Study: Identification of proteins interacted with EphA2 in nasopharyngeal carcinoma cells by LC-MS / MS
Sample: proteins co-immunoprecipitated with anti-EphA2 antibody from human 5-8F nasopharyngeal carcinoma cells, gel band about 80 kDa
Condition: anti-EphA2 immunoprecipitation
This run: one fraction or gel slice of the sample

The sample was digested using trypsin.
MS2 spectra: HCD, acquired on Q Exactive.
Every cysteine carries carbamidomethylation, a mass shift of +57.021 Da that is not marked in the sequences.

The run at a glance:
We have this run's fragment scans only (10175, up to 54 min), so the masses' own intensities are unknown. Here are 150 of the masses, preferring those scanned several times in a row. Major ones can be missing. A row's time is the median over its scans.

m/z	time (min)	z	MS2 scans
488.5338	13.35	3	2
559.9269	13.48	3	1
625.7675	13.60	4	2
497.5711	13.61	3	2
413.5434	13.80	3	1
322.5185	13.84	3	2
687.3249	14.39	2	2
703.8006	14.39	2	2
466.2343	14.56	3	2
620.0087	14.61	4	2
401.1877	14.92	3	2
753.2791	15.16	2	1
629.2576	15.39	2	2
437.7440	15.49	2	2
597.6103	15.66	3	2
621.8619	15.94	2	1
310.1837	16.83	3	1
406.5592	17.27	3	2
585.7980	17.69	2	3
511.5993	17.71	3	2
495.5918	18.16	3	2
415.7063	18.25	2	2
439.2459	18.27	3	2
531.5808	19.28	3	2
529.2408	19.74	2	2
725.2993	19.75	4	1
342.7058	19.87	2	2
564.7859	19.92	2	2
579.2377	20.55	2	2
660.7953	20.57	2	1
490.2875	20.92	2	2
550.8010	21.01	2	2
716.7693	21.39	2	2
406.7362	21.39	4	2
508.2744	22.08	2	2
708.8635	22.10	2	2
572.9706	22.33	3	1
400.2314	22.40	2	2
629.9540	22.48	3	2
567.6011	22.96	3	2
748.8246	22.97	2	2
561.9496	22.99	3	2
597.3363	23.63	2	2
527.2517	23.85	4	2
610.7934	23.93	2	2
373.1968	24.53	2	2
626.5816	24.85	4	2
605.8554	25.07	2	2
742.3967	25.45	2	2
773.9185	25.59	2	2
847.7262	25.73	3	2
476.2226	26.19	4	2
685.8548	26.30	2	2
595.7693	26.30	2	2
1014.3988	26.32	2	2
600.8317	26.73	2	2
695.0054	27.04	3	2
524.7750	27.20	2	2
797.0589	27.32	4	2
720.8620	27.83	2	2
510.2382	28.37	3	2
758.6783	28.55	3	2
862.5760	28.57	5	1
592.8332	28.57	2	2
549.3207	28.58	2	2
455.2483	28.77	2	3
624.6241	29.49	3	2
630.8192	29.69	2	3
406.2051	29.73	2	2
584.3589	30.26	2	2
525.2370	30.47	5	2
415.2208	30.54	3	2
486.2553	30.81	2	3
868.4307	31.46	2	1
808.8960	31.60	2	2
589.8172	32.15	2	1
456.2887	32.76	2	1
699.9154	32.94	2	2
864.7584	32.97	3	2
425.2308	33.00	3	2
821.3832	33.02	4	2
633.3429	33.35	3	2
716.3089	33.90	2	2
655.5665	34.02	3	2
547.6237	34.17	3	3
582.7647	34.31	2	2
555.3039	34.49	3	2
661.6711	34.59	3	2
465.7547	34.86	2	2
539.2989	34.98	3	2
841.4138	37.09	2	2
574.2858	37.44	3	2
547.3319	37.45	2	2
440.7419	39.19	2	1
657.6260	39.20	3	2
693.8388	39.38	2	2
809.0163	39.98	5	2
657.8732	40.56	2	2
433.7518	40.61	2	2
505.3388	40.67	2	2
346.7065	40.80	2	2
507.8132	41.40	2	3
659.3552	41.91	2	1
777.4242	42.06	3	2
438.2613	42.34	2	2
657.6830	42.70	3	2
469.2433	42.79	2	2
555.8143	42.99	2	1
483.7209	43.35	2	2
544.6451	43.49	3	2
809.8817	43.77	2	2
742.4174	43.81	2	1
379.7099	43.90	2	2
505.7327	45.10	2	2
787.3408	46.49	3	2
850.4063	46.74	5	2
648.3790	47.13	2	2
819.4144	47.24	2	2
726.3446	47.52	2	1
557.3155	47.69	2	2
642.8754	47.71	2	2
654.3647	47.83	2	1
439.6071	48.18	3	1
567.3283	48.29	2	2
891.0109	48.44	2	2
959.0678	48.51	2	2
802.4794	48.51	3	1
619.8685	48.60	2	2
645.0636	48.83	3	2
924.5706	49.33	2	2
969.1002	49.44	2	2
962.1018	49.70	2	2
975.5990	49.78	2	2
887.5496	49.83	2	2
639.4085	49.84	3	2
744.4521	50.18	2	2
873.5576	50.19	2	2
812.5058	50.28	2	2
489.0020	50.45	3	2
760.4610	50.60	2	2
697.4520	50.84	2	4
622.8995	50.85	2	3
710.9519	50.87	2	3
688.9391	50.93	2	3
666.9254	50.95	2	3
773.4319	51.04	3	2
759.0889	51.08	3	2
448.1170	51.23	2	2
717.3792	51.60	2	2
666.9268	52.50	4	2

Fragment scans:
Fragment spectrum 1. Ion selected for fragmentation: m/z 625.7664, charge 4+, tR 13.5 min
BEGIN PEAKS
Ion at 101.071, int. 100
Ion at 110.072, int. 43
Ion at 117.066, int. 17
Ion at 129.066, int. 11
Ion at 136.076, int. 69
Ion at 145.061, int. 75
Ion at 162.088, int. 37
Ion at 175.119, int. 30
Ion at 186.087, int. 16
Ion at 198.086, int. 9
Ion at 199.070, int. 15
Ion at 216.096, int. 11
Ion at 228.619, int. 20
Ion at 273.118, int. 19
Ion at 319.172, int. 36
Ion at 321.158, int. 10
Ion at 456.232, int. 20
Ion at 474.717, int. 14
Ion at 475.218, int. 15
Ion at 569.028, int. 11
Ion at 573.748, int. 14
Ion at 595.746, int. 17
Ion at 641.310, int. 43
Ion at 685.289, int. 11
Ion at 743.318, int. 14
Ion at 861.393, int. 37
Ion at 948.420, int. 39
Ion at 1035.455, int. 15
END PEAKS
Peptide: SGQSSYGQHSSGSSQSSGYGQHGSR
Confidence: probable, 90%
Source protein: Filaggrin-2 (FLG2, Q5D862), a common contaminant
Labelled peaks: imm Q 101.07, imm H 110.07, a2 117.07, imm Y 136.08, b2 145.06, y1 175.12, internal GQ 186.09, internal QS-H2O 198.09, internal QS 216.10, y4(2+) 228.62, b3 273.12, y3 319.17, y6(2+) 321.16, y4 456.23, y9(2+) 474.72, y9(2+) 13C 475.22, y11-NH3(2+) 573.75, y6 641.31, y20(3+) 685.29, y22(3+) 743.32, y8 861.39, y9 948.42, y10 1035.46

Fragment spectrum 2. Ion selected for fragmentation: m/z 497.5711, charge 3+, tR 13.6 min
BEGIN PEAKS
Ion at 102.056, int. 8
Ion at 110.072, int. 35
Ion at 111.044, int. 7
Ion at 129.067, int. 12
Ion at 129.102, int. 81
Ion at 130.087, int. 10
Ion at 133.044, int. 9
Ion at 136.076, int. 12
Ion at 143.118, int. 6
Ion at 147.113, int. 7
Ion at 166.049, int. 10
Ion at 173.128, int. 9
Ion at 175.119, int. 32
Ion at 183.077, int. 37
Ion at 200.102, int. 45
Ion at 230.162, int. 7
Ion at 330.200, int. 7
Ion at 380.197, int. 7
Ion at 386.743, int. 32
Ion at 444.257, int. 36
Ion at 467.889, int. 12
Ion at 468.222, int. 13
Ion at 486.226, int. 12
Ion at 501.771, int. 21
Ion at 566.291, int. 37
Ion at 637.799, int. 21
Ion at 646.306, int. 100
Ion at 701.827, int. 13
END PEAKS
Peptide: AQCEDDLAEKRR
Confidence: confident, 99%
Source protein: Aspartyl/asparaginyl beta-hydroxylase (ASPH, Q12797)
Labelled peaks: imm E 102.06, imm C(cam) 133.04, y1 175.12, b2-NH3 183.08, b2 200.10, y3(2+) 230.16, y5(2+) 330.20, y6(2+) 386.74, y7(2+) 444.26, y8(2+) 501.77, y9(2+) 566.29, y10-NH3(2+) 637.80, y10(2+) 646.31, y11-NH3(2+) 701.83

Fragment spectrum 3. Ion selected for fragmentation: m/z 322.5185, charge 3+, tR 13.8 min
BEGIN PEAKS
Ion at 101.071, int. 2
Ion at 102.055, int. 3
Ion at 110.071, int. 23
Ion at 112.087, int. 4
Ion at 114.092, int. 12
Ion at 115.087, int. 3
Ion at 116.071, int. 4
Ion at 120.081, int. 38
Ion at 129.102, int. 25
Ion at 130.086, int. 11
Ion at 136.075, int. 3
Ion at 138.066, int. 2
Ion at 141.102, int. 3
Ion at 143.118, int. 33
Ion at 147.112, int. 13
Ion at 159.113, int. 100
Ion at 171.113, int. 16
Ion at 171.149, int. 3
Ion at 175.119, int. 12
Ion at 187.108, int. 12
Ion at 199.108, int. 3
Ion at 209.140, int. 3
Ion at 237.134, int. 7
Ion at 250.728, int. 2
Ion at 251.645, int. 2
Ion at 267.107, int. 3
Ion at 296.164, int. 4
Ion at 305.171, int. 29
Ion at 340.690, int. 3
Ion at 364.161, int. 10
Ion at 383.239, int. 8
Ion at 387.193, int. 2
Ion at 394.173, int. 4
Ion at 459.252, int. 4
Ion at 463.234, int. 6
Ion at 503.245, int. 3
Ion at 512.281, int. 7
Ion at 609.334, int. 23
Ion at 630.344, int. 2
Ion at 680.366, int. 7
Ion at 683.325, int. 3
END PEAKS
Peptide: SVVAPEHVK
Confidence: confident, 99%
Source protein: Transcription elongation factor SPT5 (SUPT5H, O00267)
Labelled peaks: imm E 102.06, imm H 110.07, y1-H2O 129.10, y1-NH3 130.09, internal VA-CO 143.12, y1 147.11, a2 159.11, internal VA 171.11, b2 187.11, internal HV-CO 209.14, internal HV 237.13, internal EH 267.11, y5-H2O(2+) 296.16, y5(2+) 305.17, y6(2+) 340.69, internal PEH 364.16, y3 383.24, y4 512.28, y5 609.33, y6 680.37

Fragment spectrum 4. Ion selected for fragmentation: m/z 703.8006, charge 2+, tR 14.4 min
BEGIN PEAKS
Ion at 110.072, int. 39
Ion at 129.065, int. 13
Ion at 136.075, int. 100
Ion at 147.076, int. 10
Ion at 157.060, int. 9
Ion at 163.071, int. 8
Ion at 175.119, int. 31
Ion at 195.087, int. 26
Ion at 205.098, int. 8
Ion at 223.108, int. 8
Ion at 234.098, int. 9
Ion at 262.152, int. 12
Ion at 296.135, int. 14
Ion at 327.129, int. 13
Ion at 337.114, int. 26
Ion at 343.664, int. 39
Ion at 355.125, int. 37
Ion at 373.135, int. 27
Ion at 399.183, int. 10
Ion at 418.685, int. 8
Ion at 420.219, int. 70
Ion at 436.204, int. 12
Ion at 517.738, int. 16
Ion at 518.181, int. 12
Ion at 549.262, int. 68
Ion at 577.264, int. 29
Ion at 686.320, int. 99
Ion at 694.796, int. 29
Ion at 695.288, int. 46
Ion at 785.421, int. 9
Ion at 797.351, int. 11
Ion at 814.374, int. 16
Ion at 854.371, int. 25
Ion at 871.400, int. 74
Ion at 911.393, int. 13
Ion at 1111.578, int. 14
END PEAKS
Peptide: (-17.03)-QSSSYGQHESASR
Confidence: confident, 99%
Source protein: Hornerin (HRNR, Q86YZ3), a common contaminant
Labelled peaks: imm H 110.07, imm Y 136.08, y1 175.12, y2 262.15, y6(2+) 343.66, b4-H2O 355.13, b4 373.14, y7-NH3(2+) 399.18, y4 420.22, y8(2+) 436.20, y9(2+) 517.74, y5 549.26, y6 686.32, parent-H2O(2+) 694.80, parent-NH3(2+) 695.29, y7-NH3 797.35, y7 814.37, y8-NH3 854.37, y8 871.40

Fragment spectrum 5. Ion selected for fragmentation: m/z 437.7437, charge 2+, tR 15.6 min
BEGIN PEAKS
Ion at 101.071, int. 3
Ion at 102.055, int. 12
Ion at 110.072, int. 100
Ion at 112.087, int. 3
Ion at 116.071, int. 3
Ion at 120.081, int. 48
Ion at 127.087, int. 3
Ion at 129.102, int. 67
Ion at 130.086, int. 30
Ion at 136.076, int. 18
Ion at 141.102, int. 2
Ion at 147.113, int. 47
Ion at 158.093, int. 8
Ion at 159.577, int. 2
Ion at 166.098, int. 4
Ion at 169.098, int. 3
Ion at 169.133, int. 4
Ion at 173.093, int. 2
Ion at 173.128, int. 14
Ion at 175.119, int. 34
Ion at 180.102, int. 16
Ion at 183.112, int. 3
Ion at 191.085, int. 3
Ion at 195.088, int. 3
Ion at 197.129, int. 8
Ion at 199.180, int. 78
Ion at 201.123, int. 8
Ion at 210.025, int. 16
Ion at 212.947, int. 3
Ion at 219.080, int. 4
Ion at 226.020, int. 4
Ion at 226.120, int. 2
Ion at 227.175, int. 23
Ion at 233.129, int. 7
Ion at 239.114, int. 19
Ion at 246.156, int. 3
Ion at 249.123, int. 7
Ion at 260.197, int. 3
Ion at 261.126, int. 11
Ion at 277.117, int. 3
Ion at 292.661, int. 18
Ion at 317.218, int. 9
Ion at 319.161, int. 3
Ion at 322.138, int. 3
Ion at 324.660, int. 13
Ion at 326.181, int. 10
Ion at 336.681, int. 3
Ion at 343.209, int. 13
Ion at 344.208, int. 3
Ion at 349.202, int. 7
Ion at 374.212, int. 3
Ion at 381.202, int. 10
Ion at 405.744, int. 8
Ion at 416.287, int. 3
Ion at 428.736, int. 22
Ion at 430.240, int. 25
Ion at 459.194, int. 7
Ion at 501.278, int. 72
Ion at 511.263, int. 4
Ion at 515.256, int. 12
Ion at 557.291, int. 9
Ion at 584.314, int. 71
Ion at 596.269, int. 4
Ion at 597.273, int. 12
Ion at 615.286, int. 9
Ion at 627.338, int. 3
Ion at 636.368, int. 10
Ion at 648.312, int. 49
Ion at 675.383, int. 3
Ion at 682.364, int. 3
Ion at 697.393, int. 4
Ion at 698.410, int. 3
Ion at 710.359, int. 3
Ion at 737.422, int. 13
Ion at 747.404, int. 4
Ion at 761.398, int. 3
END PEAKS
Peptide: HTGYVGLK
Confidence: confident, 99%
Source protein: Ubiquitin carboxyl-terminal hydrolase 7 (USP7, Q93009)
Labelled peaks: imm H 110.07, y1-H2O 129.10, y1-NH3 130.09, imm Y 136.08, y1 147.11, b2 239.11, y2 260.20, y3 317.22, internal TGY 322.14, y4 416.29, parent-H2O(2+) 428.74, b4 459.19, b6-H2O 597.27, b6 615.29, y6 636.37, b7-H2O 710.36, y7 737.42

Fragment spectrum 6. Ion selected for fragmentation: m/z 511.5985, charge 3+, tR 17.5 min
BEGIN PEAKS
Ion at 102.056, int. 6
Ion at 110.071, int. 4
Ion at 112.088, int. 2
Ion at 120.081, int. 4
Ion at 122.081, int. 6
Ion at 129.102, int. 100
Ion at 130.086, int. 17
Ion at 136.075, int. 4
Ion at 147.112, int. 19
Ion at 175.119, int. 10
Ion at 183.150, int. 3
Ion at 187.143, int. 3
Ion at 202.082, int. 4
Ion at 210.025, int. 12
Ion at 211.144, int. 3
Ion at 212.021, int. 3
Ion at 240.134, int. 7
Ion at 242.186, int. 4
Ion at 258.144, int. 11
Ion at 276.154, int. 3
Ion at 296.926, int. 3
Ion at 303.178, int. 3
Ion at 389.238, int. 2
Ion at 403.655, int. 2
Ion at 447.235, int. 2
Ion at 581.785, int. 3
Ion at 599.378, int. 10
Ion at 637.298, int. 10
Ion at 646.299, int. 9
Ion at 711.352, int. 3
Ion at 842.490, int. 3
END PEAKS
Peptide: LKECCDKPLLEK
Confidence: confident, 99%
Source protein: Albumin (ALB, P02769, Bos taurus), a common contaminant
Labelled peaks: imm E 102.06, y1-H2O 129.10, y1-NH3 130.09, y1 147.11, b2 242.19, y2-H2O 258.14, y2 276.15, y3 389.24, b6(2+) 403.66, y9(2+) 581.79, y5 599.38, y10-H2O(2+) 637.30, y10(2+) 646.30, y7 842.49

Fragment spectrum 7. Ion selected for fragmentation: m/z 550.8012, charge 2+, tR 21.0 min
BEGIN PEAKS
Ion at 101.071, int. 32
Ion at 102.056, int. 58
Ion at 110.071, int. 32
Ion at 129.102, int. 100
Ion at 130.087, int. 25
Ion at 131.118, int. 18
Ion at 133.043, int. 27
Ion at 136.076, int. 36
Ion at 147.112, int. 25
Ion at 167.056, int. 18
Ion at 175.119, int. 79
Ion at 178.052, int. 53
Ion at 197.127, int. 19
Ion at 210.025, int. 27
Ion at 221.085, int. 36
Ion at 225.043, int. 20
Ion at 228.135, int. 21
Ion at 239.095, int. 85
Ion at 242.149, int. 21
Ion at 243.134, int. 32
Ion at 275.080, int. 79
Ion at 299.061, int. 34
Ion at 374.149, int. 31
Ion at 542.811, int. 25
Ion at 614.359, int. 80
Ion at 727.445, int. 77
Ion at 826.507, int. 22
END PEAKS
Peptide: CNVIITQPR
Confidence: probable, 90%
Source protein: ATP-dependent RNA helicase DHX30 (DHX30, Q7L2E3)
Labelled peaks: imm Q 101.07, a1 133.04, y1 175.12, b2 275.08, b3 374.15, y5 614.36, y6 727.45, y7 826.51

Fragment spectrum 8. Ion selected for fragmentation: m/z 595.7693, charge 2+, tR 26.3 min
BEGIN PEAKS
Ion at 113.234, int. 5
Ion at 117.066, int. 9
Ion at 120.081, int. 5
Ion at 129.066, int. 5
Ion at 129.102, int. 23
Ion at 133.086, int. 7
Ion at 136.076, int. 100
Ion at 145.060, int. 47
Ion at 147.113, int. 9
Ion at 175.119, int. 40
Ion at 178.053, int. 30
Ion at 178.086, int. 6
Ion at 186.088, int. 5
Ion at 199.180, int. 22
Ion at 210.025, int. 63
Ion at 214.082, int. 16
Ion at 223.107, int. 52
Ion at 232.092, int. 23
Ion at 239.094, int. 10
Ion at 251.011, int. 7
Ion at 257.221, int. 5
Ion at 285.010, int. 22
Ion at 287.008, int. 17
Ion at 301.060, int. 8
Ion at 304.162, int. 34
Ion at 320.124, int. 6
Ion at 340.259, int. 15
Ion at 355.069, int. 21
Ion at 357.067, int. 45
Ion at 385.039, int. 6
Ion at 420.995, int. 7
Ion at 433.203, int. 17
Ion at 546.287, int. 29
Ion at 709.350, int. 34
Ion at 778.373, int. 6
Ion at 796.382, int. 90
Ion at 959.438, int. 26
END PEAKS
Peptide: SGSYSYLEER
Confidence: confident, 99%
Source protein: Protein phosphatase 1 regulatory subunit 12A (PPP1R12A, O14974)
Labelled peaks: a2 117.07, imm Y 136.08, b2 145.06, y1 175.12, b3-H2O 214.08, b3 232.09, y2 304.16, y3 433.20, y4 546.29, y5 709.35, y6-H2O 778.37, y6 796.38, y7 959.44

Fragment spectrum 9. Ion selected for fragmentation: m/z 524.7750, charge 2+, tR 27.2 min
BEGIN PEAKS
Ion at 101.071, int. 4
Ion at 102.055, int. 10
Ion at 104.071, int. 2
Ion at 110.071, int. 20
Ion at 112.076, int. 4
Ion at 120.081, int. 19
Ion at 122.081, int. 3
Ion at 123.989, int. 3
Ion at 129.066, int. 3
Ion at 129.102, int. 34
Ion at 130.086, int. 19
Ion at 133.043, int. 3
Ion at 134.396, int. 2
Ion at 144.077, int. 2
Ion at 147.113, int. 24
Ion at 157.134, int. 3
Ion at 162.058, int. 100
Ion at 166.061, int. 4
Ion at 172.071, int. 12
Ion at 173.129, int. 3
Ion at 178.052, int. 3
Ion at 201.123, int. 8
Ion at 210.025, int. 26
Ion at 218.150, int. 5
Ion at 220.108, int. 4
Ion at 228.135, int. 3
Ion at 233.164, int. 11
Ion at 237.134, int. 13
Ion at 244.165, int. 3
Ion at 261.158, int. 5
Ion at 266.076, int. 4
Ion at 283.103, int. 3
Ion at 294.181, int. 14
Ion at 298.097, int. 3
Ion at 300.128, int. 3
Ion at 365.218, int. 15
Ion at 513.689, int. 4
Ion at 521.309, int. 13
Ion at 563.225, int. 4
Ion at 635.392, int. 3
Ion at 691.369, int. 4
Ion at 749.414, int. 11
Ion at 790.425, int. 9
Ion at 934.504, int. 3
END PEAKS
Peptide: NGQDLGVAFK
Confidence: confident, 99%
Source protein: Heterogeneous nuclear ribonucleoprotein U (HNRNPU, Q00839)
Labelled peaks: imm Q 101.07, imm F 120.08, y1-H2O 129.10, y1-NH3 130.09, a2 144.08, y1 147.11, b2 172.07, internal GVA 228.14, y5(2+) 261.16, b3-NH3 283.10, y2 294.18, b3 300.13, y3 365.22, y5 521.31, y7 749.41, y9 934.50

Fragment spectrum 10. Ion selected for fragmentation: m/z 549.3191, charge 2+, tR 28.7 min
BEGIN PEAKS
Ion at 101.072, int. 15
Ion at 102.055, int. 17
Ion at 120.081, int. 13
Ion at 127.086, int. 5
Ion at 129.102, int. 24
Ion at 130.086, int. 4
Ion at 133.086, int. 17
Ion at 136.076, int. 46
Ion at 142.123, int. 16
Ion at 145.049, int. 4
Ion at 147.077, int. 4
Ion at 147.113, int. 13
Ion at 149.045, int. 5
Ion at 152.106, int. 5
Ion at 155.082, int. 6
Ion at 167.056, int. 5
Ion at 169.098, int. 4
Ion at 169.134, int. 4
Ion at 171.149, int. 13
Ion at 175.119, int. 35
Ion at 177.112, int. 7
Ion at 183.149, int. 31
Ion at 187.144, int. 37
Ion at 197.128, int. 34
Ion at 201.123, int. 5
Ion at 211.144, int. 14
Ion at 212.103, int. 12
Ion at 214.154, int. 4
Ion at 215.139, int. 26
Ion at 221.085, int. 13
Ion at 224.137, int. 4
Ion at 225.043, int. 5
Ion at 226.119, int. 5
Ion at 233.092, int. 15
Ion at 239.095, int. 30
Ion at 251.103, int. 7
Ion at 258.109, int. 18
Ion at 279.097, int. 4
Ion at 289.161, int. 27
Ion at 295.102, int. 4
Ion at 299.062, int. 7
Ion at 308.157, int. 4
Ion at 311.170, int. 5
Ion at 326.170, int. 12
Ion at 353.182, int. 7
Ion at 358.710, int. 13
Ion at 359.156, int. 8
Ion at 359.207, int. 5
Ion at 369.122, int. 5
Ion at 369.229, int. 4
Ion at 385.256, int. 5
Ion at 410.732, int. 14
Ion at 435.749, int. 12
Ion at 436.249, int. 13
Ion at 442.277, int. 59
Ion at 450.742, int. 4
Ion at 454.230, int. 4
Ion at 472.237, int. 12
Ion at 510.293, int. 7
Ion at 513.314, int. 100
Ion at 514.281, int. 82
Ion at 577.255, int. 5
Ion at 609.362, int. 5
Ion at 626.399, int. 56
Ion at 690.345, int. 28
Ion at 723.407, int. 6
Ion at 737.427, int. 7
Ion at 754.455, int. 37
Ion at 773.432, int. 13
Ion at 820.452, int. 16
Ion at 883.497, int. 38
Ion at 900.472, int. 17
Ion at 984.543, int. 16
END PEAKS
Peptide: LTEQLAGPLR
Confidence: confident, 99%
Source protein: Exosome RNA helicase MTR4 (MTREX, P42285)
Labelled peaks: imm Q 101.07, imm E 102.06, internal GP-CO 127.09, internal GP 155.08, y1 175.12, internal PL-CO 183.15, a2 187.14, b2-H2O 197.13, internal PL 211.14, b2 215.14, internal AGP 226.12, internal EQ 258.11, b3-H2O 326.17, internal TEQ 359.16, y3 385.26, y4 442.28, b4-H2O 454.23, b4 472.24, y5 513.31, y6 626.40, y7-NH3 737.43, y7 754.46, y8 883.50, y9 984.54

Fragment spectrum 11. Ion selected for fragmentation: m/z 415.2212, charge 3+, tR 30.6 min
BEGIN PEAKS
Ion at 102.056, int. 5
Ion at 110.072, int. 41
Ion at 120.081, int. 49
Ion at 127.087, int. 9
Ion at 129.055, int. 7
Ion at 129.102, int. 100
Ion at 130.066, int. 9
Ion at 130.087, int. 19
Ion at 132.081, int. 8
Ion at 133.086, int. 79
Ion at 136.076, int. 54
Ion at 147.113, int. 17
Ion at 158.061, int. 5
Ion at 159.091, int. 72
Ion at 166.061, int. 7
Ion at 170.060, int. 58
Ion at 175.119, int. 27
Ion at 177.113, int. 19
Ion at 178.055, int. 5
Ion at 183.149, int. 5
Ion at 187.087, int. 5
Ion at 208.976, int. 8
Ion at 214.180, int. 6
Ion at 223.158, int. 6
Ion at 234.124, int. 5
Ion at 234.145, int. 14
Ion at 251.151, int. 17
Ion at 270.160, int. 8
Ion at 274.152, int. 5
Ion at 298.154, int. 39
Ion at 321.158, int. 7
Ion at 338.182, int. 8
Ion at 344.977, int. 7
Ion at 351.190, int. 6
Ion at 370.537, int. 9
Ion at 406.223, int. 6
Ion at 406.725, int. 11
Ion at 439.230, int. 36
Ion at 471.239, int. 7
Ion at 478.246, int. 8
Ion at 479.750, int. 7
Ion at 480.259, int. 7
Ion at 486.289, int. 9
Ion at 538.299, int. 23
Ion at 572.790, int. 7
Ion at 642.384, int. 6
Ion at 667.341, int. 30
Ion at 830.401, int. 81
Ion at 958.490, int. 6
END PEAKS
Peptide: VWKYEVTYR
Confidence: confident, 99%
Source protein: Ephrin type-A receptor 2 (EPHA2, P29317)
Labelled peaks: imm E 102.06, imm Y 136.08, imm W 159.09, y1 175.12, y2-NH3 321.16, y2 338.18, y3 439.23, y7-NH3(2+) 471.24, internal WKY 478.25, y7(2+) 479.75, y4 538.30, y8(2+) 572.79, y5 667.34, y6 830.40, y7 958.49

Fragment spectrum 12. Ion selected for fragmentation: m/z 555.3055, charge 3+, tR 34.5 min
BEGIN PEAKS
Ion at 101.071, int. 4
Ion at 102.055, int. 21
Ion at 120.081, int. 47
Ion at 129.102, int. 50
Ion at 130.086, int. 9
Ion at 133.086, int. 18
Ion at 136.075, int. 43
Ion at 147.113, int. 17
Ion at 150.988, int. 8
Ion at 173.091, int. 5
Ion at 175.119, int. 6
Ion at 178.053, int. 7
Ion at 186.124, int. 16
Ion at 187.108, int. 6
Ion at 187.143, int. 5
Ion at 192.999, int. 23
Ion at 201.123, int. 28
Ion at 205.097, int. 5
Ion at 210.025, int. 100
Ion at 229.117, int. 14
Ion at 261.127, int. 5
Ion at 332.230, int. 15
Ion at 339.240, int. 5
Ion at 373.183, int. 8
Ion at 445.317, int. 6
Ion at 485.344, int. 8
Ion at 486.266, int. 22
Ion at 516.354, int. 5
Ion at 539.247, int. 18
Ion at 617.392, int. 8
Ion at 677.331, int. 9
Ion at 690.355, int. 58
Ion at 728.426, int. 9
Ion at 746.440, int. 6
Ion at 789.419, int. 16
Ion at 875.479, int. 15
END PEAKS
Peptide: RTDIFGVEETAIGKK
Confidence: confident, 99%
Source protein: Splicing factor 3A subunit 1 (SF3A1, Q15459)
Labelled peaks: imm E 102.06, imm F 120.08, y1-H2O 129.10, y1-NH3 130.09, y1 147.11, y3 332.23, b3 373.18, y4 445.32, b4 486.27, y5 516.35, y6 617.39, b6 690.36, y7-H2O 728.43, y7 746.44, b7 789.42, y8 875.48

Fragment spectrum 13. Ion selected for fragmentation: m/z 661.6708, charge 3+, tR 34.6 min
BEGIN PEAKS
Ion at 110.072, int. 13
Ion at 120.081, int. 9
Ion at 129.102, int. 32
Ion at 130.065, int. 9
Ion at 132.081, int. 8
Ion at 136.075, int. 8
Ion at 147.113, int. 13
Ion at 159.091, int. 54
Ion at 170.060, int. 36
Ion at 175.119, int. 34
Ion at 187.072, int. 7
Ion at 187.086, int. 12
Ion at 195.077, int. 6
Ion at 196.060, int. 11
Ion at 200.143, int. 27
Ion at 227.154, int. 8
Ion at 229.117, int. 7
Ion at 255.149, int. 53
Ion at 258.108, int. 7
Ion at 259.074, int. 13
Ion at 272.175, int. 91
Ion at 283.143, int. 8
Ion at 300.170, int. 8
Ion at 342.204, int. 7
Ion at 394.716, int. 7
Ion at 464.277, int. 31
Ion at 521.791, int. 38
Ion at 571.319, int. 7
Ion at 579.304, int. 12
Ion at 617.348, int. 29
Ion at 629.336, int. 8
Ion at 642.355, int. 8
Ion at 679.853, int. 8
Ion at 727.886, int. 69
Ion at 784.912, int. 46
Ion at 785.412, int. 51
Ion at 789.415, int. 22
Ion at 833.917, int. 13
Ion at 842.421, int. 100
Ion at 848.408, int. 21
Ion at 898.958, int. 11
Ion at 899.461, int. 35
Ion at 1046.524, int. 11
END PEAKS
Peptide: WIDNPTVDDRGVGQAAIR
Confidence: confident, 99%
Source protein: Vinculin (VCL, P18206)
Labelled peaks: imm W 159.09, y1 175.12, internal ID 229.12, a2 272.18, b2 300.17, y9(2+) 464.28, y10(2+) 521.79, y11(2+) 579.30, y14(2+) 727.89, y15(2+) 784.91, y15(2+) 13C 785.41, y16-NH3(2+) 833.92, y16(2+) 842.42, b16(2+) 848.41, y17(2+) 898.96

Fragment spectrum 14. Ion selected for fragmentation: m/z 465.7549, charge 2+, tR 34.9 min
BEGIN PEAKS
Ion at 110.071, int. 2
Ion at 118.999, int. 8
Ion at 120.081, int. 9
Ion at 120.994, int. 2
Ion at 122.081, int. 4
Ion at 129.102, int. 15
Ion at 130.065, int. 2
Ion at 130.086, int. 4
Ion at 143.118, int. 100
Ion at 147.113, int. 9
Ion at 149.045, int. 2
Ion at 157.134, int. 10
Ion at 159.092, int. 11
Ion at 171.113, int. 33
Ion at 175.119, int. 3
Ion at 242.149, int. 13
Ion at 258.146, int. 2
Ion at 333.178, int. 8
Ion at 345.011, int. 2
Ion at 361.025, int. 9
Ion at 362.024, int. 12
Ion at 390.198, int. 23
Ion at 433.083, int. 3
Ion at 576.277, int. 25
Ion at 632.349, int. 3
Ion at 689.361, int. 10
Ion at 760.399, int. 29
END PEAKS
Peptide: GIALWGGEK
Confidence: confident, 99%
Source protein: Eukaryotic translation initiation factor 3 subunit B (EIF3B, P55884)
Labelled peaks: y1-H2O 129.10, y1-NH3 130.09, a2 143.12, y1 147.11, imm W 159.09, b2 171.11, b3 242.15, y2-H2O 258.15, y3 333.18, y4 390.20, y5 576.28, y6 689.36, y7 760.40

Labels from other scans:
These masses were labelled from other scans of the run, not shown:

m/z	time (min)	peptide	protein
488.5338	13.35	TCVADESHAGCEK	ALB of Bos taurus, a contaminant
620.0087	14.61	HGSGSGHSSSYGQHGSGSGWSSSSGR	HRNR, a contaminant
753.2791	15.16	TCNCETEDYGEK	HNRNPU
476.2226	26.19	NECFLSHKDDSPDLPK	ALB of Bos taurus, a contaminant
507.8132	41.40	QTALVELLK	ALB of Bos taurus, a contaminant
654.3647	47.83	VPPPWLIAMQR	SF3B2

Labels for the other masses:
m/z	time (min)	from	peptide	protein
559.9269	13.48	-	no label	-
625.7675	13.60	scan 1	SGQSSYGQHSSGSSQSSGYGQHGSR	FLG2, a contaminant
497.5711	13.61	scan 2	AQCEDDLAEKRR	ASPH
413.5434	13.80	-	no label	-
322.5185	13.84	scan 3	SVVAPEHVK	SUPT5H
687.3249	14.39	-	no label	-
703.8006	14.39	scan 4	(-17.03)-QSSSYGQHESASR	HRNR, a contaminant
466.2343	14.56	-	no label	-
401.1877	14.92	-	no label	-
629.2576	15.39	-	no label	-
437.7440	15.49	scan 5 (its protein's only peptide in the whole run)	HTGYVGLK	USP7 (rests on one peptide)
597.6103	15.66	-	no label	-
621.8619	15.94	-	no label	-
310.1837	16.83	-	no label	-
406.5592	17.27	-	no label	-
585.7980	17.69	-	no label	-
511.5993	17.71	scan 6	LKECCDKPLLEK	ALB of Bos taurus, a contaminant
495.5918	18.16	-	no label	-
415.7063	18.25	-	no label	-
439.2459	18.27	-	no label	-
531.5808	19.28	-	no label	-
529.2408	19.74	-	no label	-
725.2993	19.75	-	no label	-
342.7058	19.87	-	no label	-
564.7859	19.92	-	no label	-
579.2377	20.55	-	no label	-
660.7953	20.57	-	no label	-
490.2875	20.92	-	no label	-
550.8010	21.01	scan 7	CNVIITQPR	DHX30
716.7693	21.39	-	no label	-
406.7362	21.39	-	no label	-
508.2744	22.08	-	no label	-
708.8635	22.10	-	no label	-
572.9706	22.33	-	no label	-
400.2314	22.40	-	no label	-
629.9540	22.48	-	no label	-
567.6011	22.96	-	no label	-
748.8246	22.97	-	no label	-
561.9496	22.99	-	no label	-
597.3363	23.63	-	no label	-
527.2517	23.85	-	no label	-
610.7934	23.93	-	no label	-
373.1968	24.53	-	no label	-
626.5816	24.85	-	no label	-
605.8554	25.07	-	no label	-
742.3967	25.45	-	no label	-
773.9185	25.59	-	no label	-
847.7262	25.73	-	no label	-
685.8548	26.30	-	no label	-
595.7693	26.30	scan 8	SGSYSYLEER	PPP1R12A
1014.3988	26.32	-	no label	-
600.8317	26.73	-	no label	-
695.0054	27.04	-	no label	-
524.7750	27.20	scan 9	NGQDLGVAFK	HNRNPU
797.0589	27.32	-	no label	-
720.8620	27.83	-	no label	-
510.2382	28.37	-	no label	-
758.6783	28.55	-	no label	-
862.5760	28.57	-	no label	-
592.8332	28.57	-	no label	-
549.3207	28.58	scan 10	LTEQLAGPLR	MTREX
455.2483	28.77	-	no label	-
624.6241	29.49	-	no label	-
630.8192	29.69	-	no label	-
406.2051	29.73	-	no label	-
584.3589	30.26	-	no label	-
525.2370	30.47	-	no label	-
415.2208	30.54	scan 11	VWKYEVTYR	EPHA2
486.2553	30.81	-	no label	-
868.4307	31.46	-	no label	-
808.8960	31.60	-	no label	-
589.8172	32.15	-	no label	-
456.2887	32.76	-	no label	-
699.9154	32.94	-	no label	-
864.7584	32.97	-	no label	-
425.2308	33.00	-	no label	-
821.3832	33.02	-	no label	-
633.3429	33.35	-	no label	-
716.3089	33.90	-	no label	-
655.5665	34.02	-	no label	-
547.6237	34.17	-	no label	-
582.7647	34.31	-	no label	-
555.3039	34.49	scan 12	RTDIFGVEETAIGKK	SF3A1
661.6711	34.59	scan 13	WIDNPTVDDRGVGQAAIR	VCL
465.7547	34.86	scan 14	GIALWGGEK	EIF3B
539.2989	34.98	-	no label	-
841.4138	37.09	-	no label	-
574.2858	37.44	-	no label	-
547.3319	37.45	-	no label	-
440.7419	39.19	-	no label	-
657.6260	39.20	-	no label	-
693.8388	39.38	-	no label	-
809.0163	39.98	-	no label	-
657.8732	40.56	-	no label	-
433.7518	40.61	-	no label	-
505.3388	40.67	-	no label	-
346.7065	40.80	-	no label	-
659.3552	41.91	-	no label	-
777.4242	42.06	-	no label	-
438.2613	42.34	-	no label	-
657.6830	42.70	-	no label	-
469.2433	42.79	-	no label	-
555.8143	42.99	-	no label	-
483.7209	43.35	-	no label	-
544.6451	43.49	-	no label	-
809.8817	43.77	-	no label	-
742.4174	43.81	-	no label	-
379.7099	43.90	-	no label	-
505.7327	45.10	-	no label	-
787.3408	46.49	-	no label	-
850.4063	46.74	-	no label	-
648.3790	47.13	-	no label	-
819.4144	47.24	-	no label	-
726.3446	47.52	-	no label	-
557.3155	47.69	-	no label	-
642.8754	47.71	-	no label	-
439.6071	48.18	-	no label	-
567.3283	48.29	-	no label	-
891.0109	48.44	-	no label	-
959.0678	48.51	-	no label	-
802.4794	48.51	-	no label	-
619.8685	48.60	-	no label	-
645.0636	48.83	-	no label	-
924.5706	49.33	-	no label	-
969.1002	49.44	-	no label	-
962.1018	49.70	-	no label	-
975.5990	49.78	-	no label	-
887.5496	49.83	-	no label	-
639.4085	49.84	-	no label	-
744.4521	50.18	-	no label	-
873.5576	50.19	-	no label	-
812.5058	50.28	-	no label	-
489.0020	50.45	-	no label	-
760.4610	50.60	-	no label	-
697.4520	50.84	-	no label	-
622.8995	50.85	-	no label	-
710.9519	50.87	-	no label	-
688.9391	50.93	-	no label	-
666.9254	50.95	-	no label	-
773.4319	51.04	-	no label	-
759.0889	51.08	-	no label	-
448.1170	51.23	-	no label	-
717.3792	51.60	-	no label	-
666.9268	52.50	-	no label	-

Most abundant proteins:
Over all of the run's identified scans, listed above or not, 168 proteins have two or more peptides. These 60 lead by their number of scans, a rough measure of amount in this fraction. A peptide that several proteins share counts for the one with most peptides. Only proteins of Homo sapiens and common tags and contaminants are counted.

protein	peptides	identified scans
Albumin (ALB, P02769, Bos taurus), a common contaminant	73	140
Keratin, type II cytoskeletal 1 (KRT1, P04264), a common contaminant	52	78
Ephrin type-A receptor 2 (EPHA2, P29317)	37	51
Heterogeneous nuclear ribonucleoprotein U (HNRNPU, Q00839)	29	51
Keratin, type II cytoskeletal 2 epidermal (KRT2, P35908), a common contaminant	38	48
Keratin, type I cytoskeletal 10 (KRT10, P13645), a common contaminant	37	45
Keratin, type I cytoskeletal 9 (KRT9, P35527), a common contaminant	24	37
Vinculin (VCL, P18206)	24	28
Trypsin (P00761, Sus scrofa), a common contaminant	6	25
Protein phosphatase 1 regulatory subunit 12A (PPP1R12A, O14974)	20	24
ATP-citrate synthase (ACLY, P53396)	20	23
Hornerin (HRNR, Q86YZ3), a common contaminant	15	22
Keratin, type II cytoskeletal 5 (KRT5, P13647), a common contaminant	16	19
Eukaryotic translation initiation factor 3 subunit C-like protein (EIF3CL, B5ME19) (or a close relative)	17	18
Cullin-associated NEDD8-dissociated protein 1 (CAND1, Q86VP6)	17	18
Keratin, type I cytoskeletal 14 (KRT14, P02533), a common contaminant	15	18
DNA topoisomerase 1 (TOP1, P11387)	13	17
Protein CIP2A (CIP2A, Q8TCG1)	12	17
DNA replication licensing factor MCM2 (MCM2, P49736)	13	16
DNA damage-binding protein 1 (DDB1, Q16531)	14	15
26S proteasome non-ATPase regulatory subunit 1 (PSMD1, Q99460)	13	15
FACT complex subunit SPT16 (SUPT16H, Q9Y5B9)	13	15
Nck-associated protein 1 (NCKAP1, Q9Y2A7)	13	14
Echinoderm microtubule-associated protein-like 4 (EML4, Q9HC35)	11	14
Regulator of nonsense transcripts 1 (UPF1, Q92900)	13	13
Importin-5 (IPO5, O00410)	11	13
Kinesin-1 heavy chain (KIF5B, P33176)	11	13
Nucleolin (NCL, P19338)	11	13
Unconventional myosin-Ic (MYO1C, O00159)	12	12
Elongation factor 2 (EEF2, P13639)	11	12
Importin-9 (IPO9, Q96P70)	11	12
Beta-lactoglobulin (LGB, P02754, Bos taurus), a common contaminant	10	12
Eukaryotic translation initiation factor 3 subunit B (EIF3B, P55884)	10	11
Splicing factor 3B subunit 3 (SF3B3, Q15393)	10	11
Exosome RNA helicase MTR4 (MTREX, P42285)	10	11
RNA cytidine acetyltransferase (NAT10, Q9H0A0)	9	11
Eukaryotic translation initiation factor 3 subunit A (EIF3A, Q14152)	10	10
Ubiquitin-like modifier-activating enzyme 1 (UBA1, P22314)	10	10
Endoplasmin (HSP90B1, P14625)	9	10
Splicing factor 3A subunit 1 (SF3A1, Q15459)	9	10
Alanine--tRNA ligase, cytoplasmic (AARS1, P49588)	9	9
Albumin (ALB, P02768)	9	9
Clustered mitochondria protein homolog (CLUH, O75153)	9	9
Staphylococcal nuclease domain-containing protein 1 (SND1, Q7KZF4)	8	9
Heat shock 70 kDa protein 4 (HSPA4, P34932)	8	9
116 kDa U5 small nuclear ribonucleoprotein component (EFTUD2, Q15029)	8	8
Importin-7 (IPO7, O95373)	8	8
SWI/SNF-related matrix-associated actin-dependent regulator of chromatin subfamily A member 5 (SMARCA5, O60264)	7	8
Heat shock cognate 71 kDa protein (HSPA8, P11142)	7	8
Desmoplakin (DSP, P15924)	7	7
Elongation factor 1-alpha 1 (EEF1A1, P68104) (or a close relative)	7	7
Leucine--tRNA ligase, cytoplasmic (LARS1, Q9P2J5)	7	7
Serrate RNA effector molecule homolog (SRRT, Q9BXP5)	7	7
Sodium/potassium-transporting ATPase subunit alpha-1 (ATP1A1, P05023)	6	7
Exportin-1 (XPO1, O14980)	5	7
Isoform 4 of E3 ubiquitin-protein ligase NEDD4 (NEDD4, P46934-4)	5	7
Heat shock protein HSP 90-beta (HSP90AB1, P08238)	6	6
Cytoplasmic FMR1-interacting protein 1 (CYFIP1, Q7L576)	6	6
ATP-dependent RNA helicase DHX30 (DHX30, Q7L2E3)	6	6
Cell cycle and apoptosis regulator protein 2 (CCAR2, Q8N163)	6	6